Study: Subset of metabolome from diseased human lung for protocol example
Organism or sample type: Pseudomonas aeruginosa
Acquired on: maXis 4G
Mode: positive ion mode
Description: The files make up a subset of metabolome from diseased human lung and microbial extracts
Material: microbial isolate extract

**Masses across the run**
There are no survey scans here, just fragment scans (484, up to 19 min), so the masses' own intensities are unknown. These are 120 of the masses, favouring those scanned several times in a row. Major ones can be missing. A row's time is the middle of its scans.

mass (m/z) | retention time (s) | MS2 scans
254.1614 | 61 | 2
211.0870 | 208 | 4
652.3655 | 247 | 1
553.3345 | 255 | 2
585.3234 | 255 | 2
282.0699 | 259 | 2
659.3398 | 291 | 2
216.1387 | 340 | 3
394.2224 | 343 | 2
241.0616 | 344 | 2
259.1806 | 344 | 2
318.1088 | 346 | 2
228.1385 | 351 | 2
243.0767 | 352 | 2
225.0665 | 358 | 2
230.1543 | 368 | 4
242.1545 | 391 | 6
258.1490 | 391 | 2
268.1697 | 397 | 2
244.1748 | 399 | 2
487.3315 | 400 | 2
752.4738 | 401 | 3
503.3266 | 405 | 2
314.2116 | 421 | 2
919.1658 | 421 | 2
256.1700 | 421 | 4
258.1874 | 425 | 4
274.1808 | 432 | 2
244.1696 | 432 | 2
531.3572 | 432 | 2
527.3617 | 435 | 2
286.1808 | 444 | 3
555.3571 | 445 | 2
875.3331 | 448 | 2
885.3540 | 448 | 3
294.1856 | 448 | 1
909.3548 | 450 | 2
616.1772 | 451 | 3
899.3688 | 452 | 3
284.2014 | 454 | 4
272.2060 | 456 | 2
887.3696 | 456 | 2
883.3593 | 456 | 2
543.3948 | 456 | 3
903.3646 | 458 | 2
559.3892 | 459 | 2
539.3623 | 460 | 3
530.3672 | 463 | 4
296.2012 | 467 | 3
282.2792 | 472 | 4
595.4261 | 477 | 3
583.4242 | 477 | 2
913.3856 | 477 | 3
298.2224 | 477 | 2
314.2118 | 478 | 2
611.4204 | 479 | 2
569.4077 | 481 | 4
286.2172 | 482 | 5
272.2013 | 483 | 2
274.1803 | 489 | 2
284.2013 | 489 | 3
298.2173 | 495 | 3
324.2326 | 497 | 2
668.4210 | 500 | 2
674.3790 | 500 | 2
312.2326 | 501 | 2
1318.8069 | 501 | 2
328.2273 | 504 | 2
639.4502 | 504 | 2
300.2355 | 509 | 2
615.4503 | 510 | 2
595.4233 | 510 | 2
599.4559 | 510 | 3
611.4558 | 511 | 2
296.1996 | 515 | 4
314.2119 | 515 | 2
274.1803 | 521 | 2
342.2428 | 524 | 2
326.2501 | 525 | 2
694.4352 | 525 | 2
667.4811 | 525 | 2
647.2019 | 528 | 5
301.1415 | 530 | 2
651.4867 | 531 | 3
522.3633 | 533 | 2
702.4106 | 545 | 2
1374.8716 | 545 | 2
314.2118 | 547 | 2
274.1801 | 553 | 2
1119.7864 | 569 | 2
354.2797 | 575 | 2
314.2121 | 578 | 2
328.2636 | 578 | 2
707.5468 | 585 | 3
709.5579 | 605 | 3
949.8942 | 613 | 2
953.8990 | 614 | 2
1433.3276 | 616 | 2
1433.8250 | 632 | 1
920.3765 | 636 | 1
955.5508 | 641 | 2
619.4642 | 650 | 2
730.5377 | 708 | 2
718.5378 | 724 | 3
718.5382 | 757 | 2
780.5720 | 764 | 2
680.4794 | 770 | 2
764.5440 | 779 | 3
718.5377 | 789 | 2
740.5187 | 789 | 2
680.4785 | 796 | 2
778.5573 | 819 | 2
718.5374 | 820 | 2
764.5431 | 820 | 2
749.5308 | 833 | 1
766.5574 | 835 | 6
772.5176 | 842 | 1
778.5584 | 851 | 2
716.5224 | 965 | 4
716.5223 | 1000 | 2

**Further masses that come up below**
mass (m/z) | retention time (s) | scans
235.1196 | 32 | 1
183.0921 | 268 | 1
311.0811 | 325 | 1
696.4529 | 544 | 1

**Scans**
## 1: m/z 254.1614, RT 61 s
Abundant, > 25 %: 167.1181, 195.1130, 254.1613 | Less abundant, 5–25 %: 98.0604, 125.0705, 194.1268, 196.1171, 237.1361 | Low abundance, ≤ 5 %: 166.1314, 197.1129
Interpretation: Tentatively Verpacamide A, NC(N)=NCCCC1NC(=O)C2CCCN2C1=O or a related isomer (C11H19N5O2, [M+H]+). Class: Carboxylic acids and derivatives.
Peaks: 98.0604 C5H8NO+ | 125.0705 C6H9N2O+ | 167.1181 C9H15N2O+ | 195.1130 C10H15N2O2+ | 237.1361 C11H17N4O2+ | 254.1613 C11H20N5O2+ (precursor)

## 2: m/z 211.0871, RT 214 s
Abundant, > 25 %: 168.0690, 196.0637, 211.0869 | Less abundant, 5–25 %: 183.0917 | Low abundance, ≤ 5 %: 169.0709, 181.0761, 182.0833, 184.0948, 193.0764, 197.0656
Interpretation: Pyocyanin, C13H10N2O, [M+H]+, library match (level 2). SMILES Cn1c2cccc(=O)c-2nc2ccccc21.
Peaks: 168.0690 C11H8N2+• | 181.0761 C12H9N2+ | 183.0917 C12H11N2+ | 193.0764 C13H9N2+ | 196.0637 C12H8N2O+• | 211.0869 C13H11N2O+ (precursor)

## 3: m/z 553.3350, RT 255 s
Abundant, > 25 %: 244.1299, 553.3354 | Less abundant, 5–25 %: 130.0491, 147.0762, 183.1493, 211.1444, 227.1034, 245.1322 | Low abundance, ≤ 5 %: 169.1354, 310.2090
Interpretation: Tentatively CC(C)CC(N)C(=O)N1CCCC1C(=O)NC(C(=O)N1CCCC1C(=O)NC(CCC(N)=O)C(=O)O)C(C)C or a related isomer (C26H44N6O7, [M+H]+).
Peaks: 130.0491 C5H8NO3+ | 147.0762 C5H11N2O3+ | 183.1493 C10H19N2O+ | 211.1444 C11H19N2O2+ | 244.1299 C10H18N3O4+ | 310.2090 C11H28N5O5+ | 553.3354 C26H45N6O7+ (precursor)

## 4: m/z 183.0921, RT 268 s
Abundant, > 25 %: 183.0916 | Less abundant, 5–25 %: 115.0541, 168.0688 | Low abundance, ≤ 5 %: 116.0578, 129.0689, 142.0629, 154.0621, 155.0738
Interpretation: Harman, Cc1nccc2c1[nH]c1ccccc12; C12H10N2, [M+H]+. No standard was run. Class: Harmala alkaloids.
Peaks: 115.0541 C9H7+ | 155.0738 C11H9N+• | 168.0688 C11H8N2+• | 183.0916 C12H11N2+ (precursor)
Structure candidates for C12H10N2 [M+H]+, most likely first: Harman, Cc1nccc2c1[nH]c1ccccc12 (0.91) | other (0.09)

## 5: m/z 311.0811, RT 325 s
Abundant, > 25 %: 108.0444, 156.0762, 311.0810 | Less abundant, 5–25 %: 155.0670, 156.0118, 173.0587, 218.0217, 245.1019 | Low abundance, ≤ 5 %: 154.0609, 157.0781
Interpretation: [M+H]+ of C12H14N4O4S: Sulfadimethoxine, COc1cc(NS(=O)(=O)c2ccc(N)cc2)nc(OC)n1, or an isomer much like it. Class: Benzene and substituted derivatives.
Peaks: 108.0444 C6H6NO+ | 154.0609 C6H8N3O2+ | 156.0118 C6H6NO2S+ | 156.0762 C6H10N3O2+ | 173.0587 C9H7N3O+• | 311.0810 C12H15N4O4S+ (precursor)
Structure candidates for C12H14N4O4S [M+H]+, most likely first: Sulfadimethoxine, COc1cc(NS(=O)(=O)c2ccc(N)cc2)nc(OC)n1 (0.47) | sulphamoprine, COc1cc(OC)nc(NS(=O)(=O)c2ccc(N)cc2)n1 (0.09) | Sulfadoxine, COc1ncnc(NS(=O)(=O)c2ccc(N)cc2)c1OC (0.05) | other (0.39)

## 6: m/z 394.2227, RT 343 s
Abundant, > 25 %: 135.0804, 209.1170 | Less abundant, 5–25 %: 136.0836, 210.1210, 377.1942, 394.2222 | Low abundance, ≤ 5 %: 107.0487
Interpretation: Bisphenol A bis(2,3-dihydroxypropyl) ether, C21H28O6, [M+NH4]+, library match (level 2). SMILES CC(C)(c1ccc(OCC(O)CO)cc1)c1ccc(OCC(O)CO)cc1. Class: Benzenoids / Benzene and substituted derivatives.
Peaks: 107.0487 C7H7O+ | 135.0804 C9H11O+ | 209.1170 C12H17O3+ | 377.1942 C21H29O6+ | 394.2222 C21H32NO6+ (precursor)

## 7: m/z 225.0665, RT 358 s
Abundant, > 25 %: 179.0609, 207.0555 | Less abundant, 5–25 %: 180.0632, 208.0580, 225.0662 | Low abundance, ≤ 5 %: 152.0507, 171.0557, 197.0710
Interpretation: Putatively phenazine-1-carboxylic acid (C13H8N2O2, [M+H]+): O=C(O)c1cccc2nc3ccccc3nc12.
Peaks: 171.0557 C10H7N2O+ | 179.0609 C12H7N2+ | 197.0710 C12H9N2O+ | 207.0555 C13H7N2O+ | 225.0662 C13H9N2O2+ (precursor)

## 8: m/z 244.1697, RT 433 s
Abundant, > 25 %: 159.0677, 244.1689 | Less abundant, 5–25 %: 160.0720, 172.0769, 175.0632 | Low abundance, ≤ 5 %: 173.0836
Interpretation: [M+H]+ of C16H21NO; best candidate, uncertain: HHQ, CCCCCCCc1cc(=O)c2ccccc2[nH]1. Class: Quinolines and derivatives.
Peaks: 159.0677 C10H9NO+• | 172.0769 C11H10NO+ | 173.0836 C11H11NO+• | 244.1689 C16H22NO+ (precursor)
Structure candidates for C16H21NO [M+H]+, most likely first: HHQ, CCCCCCCc1cc(=O)c2ccccc2[nH]1 (0.66) | other (0.34)

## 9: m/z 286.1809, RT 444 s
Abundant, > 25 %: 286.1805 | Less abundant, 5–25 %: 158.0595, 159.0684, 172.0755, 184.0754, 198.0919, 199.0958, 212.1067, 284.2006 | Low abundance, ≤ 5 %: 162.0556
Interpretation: Level 2: C18H23NO2 | [M+H]+ | CCCCCC=CCc1c(C)c(O)c2ccccc2[n+]1[O-].
Peaks: 158.0595 C10H8NO+ | 159.0684 C10H9NO+• | 162.0556 C9H8NO2+ | 172.0755 C11H10NO+ | 184.0754 C12H10NO+ | 198.0919 C13H12NO+ | 212.1067 C14H14NO+ | 286.1805 C18H24NO2+ (precursor)

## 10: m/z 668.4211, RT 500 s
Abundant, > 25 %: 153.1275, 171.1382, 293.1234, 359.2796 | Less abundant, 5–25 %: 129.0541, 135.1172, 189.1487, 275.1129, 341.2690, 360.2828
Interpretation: Tentatively Rha-Rha-C10-C10, CCCCCCCC(CC(=O)O)OC(=O)CC(CCCCCCC)OC1OC(C)C(O)C(O)C1OC1OC(C)C(O)C(O)C1O or a related isomer (C32H58O13, [M+NH4]+).
Peaks: 129.0541 C6H9O3+ | 135.1172 C10H15+ | 153.1275 C10H17O+ | 171.1382 C10H19O2+ | 189.1487 C10H21O3+ | 275.1129 C12H19O7+ | 293.1234 C12H21O8+ | 341.2690 C20H37O4+ | 359.2796 C20H39O5+
Structure candidates for C32H58O13 [M+NH4]+, most likely first: Rha-Rha-C10-C10, CCCCCCCC(CC(=O)O)OC(=O)CC(CCCCCCC)OC1OC(C)C(O)C(O)C1OC1OC(C)C(O)C(O)C1O (0.29) | CCCCCCCC(CC(=O)O)OC(=O)CC(CCCCCCC)OC1OC(C)C(O)C(OC2OC(C)C(O)C(O)C2O)C1O (0.05) | CCCCCCCC(CC(=O)O)OC(=O)CC(CCCCCCC)OC1(OC2OC(C)C(O)C(O)C2O)COC(C)C(O)C1O (0.03) | other (0.63)

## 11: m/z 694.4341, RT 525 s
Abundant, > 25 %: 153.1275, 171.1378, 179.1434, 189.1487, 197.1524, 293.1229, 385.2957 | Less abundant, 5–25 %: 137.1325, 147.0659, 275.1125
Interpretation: Tentatively CCCCCCC=CCC(CC(=O)O)OC(=O)CC(CCCCCCC)OC1OC(C)C(O)C(O)C1OC1OC(C)C(O)C(O)C1O or a related isomer (C34H60O13, [M+NH4]+). Class: Fatty Acyls.
Peaks: 137.1325 C10H17+ | 147.0659 C6H11O4+ | 153.1275 C10H17O+ | 171.1378 C10H19O2+ | 179.1434 C12H19O+ | 189.1487 C10H21O3+ | 275.1125 C12H19O7+ | 293.1229 C12H21O8+ | 385.2957 C22H41O5+
Structure candidates for C34H60O13 [M+NH4]+, most likely first: CCCCCCC=CCC(CC(=O)O)OC(=O)CC(CCCCCCC)OC1OC(C)C(O)C(O)C1OC1OC(C)C(O)C(O)C1O (0.40) | CCCCCC=CCCC(CC(=O)OC(CCCCCCC)CC(=O)O)OC1OC(C)C(O)C(O)C1OC1OC(C)C(O)C(O)C1O (0.14) | other (0.46)

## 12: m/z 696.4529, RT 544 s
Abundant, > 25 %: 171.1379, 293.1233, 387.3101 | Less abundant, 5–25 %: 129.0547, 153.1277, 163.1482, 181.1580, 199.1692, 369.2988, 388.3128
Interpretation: Tentatively CCCCCCCCCC(CC(=O)OC(CCCCCCC)CC(=O)O)OC1OC(C)C(O)C(O)C1OC1OC(C)C(O)C(O)C1O or a related isomer (C34H62O13, [M+NH4]+). Class: Fatty Acyls.
Peaks: 129.0547 C6H9O3+ | 153.1277 C10H17O+ | 163.1482 C12H19+ | 171.1379 C10H19O2+ | 181.1580 C12H21O+ | 199.1692 C12H23O2+ | 293.1233 C12H21O8+ | 369.2988 C22H41O4+ | 387.3101 C22H43O5+
Structure candidates for C34H62O13 [M+NH4]+, most likely first: CCCCCCCCCC(CC(=O)OC(CCCCCCC)CC(=O)O)OC1OC(C)C(O)C(O)C1OC1OC(C)C(O)C(O)C1O (0.06) | CCCCCCCCCC(CC(=O)O)OC(=O)CC(CCCCCCC)OC1OC(C)C(O)C(O)C1OC1OC(C)C(O)C(O)C1O (0.06) | other (0.88)

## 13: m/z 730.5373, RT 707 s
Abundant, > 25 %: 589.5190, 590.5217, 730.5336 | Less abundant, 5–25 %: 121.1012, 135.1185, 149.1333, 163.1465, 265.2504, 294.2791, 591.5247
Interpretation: Fragments are those of a phosphatidylethanolamine. Mass fits PE 35:2, C40H76NO8P, as [M+H]+.
Peaks: 121.1012 C9H13+ | 149.1333 C11H17+ | 294.2791 C19H36NO+ | 589.5190 C38H69O4+ | 730.5336 C40H77NO8P+ (precursor)

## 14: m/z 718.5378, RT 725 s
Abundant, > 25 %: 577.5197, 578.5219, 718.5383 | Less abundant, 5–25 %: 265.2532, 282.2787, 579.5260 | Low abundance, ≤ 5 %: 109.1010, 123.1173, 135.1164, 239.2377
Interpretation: [M+H]+ of PE 34:1, C39H76NO8P (rule-based lipid annotation). Sum composition; the individual chains are not resolved.
Peaks: 109.1010 C8H13+ | 135.1164 C10H15+ | 239.2377 C16H31O+ | 265.2532 C18H33O+ | 282.2787 C18H36NO+ | 577.5197 C37H69O4+ | 718.5383 C39H77NO8P+ (precursor)

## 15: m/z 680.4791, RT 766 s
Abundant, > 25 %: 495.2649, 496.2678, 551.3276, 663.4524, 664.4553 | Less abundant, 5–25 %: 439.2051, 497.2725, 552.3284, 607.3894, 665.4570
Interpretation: Likely Tris(2,4-di-tert-butylphenyl)phosphate, CC(C)(C)c1ccc(OP(=O)(Oc2ccc(C(C)(C)C)cc2C(C)(C)C)Oc2ccc(C(C)(C)C)cc2C(C)(C)C)c(C(C)(C)C)c1 or a close isomer (C42H63O4P, [M+NH4]+). Class: Organic phosphoric acids and derivatives.
Peaks: 439.2051 C26H32O4P+ | 495.2649 C30H40O4P+ | 551.3276 C34H48O4P+ | 607.3894 C38H56O4P+ | 663.4524 C42H64O4P+
Structure candidates for C42H63O4P [M+NH4]+, most likely first: Tris(2,4-di-tert-butylphenyl)phosphate, CC(C)(C)c1ccc(OP(=O)(Oc2ccc(C(C)(C)C)cc2C(C)(C)C)Oc2ccc(C(C)(C)C)cc2C(C)(C)C)c(C(C)(C)C)c1 (0.40) | other (0.60)

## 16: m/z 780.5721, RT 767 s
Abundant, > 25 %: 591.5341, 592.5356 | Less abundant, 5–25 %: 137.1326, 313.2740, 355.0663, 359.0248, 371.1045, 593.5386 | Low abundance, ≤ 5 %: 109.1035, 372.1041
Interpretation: Fragments are those of a phosphatidylglycerol (or its isomer BMP). Mass fits PG 35:1, C41H79O10P, as [M+NH4]+.
Peaks: 137.1326 C10H17+ | 313.2740 C19H37O3+ | 591.5341 C38H71O4+

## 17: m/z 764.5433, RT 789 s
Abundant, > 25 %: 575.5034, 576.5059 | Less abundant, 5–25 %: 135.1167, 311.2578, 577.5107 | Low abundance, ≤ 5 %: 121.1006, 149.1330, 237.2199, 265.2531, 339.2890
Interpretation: Lipid: PG 34:2 (C40H75O10P, [M+NH4]+).
Peaks: 135.1167 C10H15+ | 265.2531 C18H33O+ | 311.2578 C19H35O3+ | 575.5034 C37H67O4+

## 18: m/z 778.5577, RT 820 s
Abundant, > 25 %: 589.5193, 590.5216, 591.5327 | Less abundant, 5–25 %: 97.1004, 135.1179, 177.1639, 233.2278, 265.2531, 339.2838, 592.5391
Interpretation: Level 3: PG 35:2 | C41H77O10P | [M+NH4]+.
Peaks: 97.1004 C7H13+ | 135.1179 C10H15+ | 177.1639 C13H21+ | 233.2278 C17H29+ | 265.2531 C18H33O+ | 589.5193 C38H69O4+ | 591.5327 C38H71O4+

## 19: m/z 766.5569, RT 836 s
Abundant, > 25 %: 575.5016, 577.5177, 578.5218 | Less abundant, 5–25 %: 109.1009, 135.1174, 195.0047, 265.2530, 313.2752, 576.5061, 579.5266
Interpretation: PG 34:1, C40H77O10P, [M+NH4]+; phosphatidylglycerol (or its isomer BMP) by its class-specific fragments.
Peaks: 109.1009 C8H13+ | 135.1174 C10H15+ | 195.0047 C5H8O6P+ | 265.2530 C18H33O+ | 313.2752 C19H37O3+ | 575.5016 C37H67O4+ | 577.5177 C37H69O4+

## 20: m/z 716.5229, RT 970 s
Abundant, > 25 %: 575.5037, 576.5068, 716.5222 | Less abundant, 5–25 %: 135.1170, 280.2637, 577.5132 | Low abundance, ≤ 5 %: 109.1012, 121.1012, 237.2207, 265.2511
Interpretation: Lipid: PE 34:2 (C39H74NO8P, [M+H]+).
Peaks: 109.1012 C8H13+ | 135.1170 C10H15+ | 237.2207 C16H29O+ | 280.2637 C18H34NO+ | 575.5037 C37H67O4+ | 716.5222 C39H75NO8P+ (precursor)

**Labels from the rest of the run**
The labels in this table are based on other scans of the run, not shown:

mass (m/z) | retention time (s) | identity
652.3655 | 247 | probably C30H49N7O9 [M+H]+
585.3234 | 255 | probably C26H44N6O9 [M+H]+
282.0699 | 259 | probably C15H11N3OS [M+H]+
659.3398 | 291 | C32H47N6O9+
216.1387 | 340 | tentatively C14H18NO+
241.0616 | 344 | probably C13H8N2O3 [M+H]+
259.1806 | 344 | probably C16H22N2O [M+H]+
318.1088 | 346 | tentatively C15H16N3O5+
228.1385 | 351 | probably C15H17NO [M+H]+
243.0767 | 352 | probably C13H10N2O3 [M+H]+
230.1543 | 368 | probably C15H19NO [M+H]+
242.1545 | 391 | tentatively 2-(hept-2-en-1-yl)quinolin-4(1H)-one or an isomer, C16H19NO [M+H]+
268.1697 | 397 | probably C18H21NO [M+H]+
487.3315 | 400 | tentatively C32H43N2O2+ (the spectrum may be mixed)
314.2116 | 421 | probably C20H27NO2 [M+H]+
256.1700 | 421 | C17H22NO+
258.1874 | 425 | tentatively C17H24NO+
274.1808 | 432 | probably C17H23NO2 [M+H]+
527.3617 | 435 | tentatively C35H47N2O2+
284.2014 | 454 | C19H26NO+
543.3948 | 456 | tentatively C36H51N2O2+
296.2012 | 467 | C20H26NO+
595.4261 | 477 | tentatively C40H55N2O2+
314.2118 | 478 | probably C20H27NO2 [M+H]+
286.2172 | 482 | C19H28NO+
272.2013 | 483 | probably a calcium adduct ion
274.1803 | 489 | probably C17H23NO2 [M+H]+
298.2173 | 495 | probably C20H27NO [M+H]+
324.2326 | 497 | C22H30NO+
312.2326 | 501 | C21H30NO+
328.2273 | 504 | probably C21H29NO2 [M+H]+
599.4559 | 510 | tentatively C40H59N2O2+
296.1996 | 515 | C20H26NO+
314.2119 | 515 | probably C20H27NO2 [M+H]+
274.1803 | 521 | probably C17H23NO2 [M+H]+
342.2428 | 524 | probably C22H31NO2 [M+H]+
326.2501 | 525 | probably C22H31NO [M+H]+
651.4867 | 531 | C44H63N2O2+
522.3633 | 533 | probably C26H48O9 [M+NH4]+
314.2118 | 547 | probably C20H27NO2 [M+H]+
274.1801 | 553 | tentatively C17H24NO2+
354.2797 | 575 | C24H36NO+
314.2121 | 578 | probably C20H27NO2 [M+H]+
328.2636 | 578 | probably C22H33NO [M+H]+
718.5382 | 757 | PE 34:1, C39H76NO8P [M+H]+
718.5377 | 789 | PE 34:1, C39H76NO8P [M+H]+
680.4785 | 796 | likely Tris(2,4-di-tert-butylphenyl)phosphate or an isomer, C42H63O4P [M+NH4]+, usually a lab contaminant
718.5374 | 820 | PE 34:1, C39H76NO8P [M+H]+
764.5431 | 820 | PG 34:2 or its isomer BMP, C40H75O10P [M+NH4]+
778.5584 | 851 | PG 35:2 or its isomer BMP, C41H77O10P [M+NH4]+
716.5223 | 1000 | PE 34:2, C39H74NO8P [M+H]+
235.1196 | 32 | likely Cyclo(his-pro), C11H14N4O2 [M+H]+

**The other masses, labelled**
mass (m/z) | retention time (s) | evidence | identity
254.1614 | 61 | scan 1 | tentatively Verpacamide A or an isomer, C11H19N5O2 [M+H]+
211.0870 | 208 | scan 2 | putatively Pyocyanin, C13H10N2O [M+H]+
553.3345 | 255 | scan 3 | tentatively CC(C)CC(N)C(=O)N1CCCC1C(=O)NC(C(=O)N1CCCC1C(=O)NC(CCC(N)=O)C(=O)O)C(C)C or an isomer, C26H44N6O7 [M+H]+
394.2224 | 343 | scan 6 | putatively Bisphenol A bis(2,3-dihydroxypropyl) ether, C21H28O6 [M+NH4]+, usually a lab contaminant
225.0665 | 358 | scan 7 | putatively phenazine-1-carboxylic acid, C13H8N2O2 [M+H]+
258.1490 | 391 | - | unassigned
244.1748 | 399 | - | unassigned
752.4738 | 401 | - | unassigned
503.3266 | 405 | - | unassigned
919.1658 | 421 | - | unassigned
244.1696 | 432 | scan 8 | tentatively HHQ, C16H21NO [M+H]+
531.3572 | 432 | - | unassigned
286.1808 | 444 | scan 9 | putatively CCCCCC=CCc1c(C)c(O)c2ccccc2[n+]1[O-], C18H23NO2 [M+H]+
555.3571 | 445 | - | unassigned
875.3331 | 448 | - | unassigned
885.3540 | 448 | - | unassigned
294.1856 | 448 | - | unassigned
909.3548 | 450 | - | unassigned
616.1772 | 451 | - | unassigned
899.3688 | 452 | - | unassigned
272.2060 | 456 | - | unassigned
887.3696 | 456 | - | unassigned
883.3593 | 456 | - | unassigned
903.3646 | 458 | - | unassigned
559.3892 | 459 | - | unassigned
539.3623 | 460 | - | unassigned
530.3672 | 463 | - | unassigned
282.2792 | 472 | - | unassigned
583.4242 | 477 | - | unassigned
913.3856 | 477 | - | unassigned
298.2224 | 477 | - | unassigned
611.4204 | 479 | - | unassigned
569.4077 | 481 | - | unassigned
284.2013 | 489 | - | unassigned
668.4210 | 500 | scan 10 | tentatively Rha-Rha-C10-C10 or an isomer, C32H58O13 [M+NH4]+
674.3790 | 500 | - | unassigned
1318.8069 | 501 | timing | probably [2M+NH4]+ of the molecule that gives 668.4210 (tentatively Rha-Rha-C10-C10 or an isomer)
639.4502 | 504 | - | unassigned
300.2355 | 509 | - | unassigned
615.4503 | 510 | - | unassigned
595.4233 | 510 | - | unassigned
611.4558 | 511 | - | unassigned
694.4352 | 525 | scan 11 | tentatively CCCCCCC=CCC(CC(=O)O)OC(=O)CC(CCCCCCC)OC1OC(C)C(O)C(O)C1OC1OC(C)C(O)C(O)C1O or an isomer, C34H60O13 [M+NH4]+
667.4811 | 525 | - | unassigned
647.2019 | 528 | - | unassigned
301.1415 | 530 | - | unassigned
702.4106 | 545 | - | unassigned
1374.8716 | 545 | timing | probably [2M+NH4]+ of the molecule that gives 696.4529 (C34H62O13)
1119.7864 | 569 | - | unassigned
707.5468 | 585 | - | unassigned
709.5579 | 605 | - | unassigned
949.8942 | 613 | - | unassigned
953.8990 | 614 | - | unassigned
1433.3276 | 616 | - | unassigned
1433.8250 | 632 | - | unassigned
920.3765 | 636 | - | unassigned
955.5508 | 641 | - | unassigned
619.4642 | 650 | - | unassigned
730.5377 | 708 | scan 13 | PE 35:2, C40H76NO8P [M+H]+
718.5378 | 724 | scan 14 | PE 34:1, C39H76NO8P [M+H]+
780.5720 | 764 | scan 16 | PG 35:1 or its isomer BMP, C41H79O10P [M+NH4]+
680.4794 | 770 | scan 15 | likely Tris(2,4-di-tert-butylphenyl)phosphate or an isomer, C42H63O4P [M+NH4]+, usually a lab contaminant
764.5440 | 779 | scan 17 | PG 34:2 or its isomer BMP, C40H75O10P [M+NH4]+
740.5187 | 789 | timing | probably [M+Na]+ of the molecule that gives 718.5377 (PE 34:1)
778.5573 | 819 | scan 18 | PG 35:2 or its isomer BMP, C41H77O10P [M+NH4]+
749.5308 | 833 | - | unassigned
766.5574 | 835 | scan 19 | PG 34:1 or its isomer BMP, C40H77O10P [M+NH4]+
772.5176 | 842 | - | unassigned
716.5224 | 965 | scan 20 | PE 34:2, C39H74NO8P [M+H]+
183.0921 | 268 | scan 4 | Harman, C12H10N2 [M+H]+
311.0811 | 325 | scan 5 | Sulfadimethoxine or an isomer, C12H14N4O4S [M+H]+, often an added standard
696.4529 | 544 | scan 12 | tentatively CCCCCCCCCC(CC(=O)OC(CCCCCCC)CC(=O)O)OC1OC(C)C(O)C(O)C1OC1OC(C)C(O)C(O)C1O or an isomer, C34H62O13 [M+NH4]+

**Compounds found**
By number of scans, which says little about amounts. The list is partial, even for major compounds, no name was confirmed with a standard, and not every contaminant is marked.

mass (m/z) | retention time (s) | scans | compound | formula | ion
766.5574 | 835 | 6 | PG 34:1 or its isomer BMP | C40H77O10P | [M+NH4]+
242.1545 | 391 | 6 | tentatively 2-(hept-2-en-1-yl)quinolin-4(1H)-one or an isomer | C16H19NO | [M+H]+
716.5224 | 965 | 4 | PE 34:2 | C39H74NO8P | [M+H]+
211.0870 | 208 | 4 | putatively Pyocyanin | C13H10N2O | [M+H]+
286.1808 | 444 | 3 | putatively CCCCCC=CCc1c(C)c(O)c2ccccc2[n+]1[O-] | C18H23NO2 | [M+H]+
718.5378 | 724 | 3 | PE 34:1 | C39H76NO8P | [M+H]+
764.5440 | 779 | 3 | PG 34:2 or its isomer BMP | C40H75O10P | [M+NH4]+
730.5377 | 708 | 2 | PE 35:2 | C40H76NO8P | [M+H]+
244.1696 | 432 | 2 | tentatively HHQ | C16H21NO | [M+H]+
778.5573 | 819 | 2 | PG 35:2 or its isomer BMP | C41H77O10P | [M+NH4]+
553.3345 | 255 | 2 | tentatively CC(C)CC(N)C(=O)N1CCCC1C(=O)NC(C(=O)N1CCCC1C(=O)NC(CCC(N)=O)C(=O)O)C(C)C or an isomer | C26H44N6O7 | [M+H]+
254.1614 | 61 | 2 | tentatively Verpacamide A or an isomer | C11H19N5O2 | [M+H]+
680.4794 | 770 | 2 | likely Tris(2,4-di-tert-butylphenyl)phosphate or an isomer, usually a lab contaminant | C42H63O4P | [M+NH4]+
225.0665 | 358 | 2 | putatively phenazine-1-carboxylic acid | C13H8N2O2 | [M+H]+
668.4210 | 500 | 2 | tentatively Rha-Rha-C10-C10 or an isomer | C32H58O13 | [M+NH4]+
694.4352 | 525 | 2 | tentatively CCCCCCC=CCC(CC(=O)O)OC(=O)CC(CCCCCCC)OC1OC(C)C(O)C(O)C1OC1OC(C)C(O)C(O)C1O or an isomer | C34H60O13 | [M+NH4]+
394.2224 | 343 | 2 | putatively Bisphenol A bis(2,3-dihydroxypropyl) ether, usually a lab contaminant | C21H28O6 | [M+NH4]+
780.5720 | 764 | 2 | PG 35:1 or its isomer BMP | C41H79O10P | [M+NH4]+
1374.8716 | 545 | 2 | tentatively CCCCCCCCCC(CC(=O)OC(CCCCCCC)CC(=O)O)OC1OC(C)C(O)C(O)C1OC1OC(C)C(O)C(O)C1O or an isomer | C34H62O13 | probably [2M+NH4]+
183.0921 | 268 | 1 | Harman | C12H10N2 | [M+H]+
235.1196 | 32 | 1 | likely Cyclo(his-pro) | C11H14N4O2 | [M+H]+
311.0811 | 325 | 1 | Sulfadimethoxine or an isomer, often an added standard | C12H14N4O4S | [M+H]+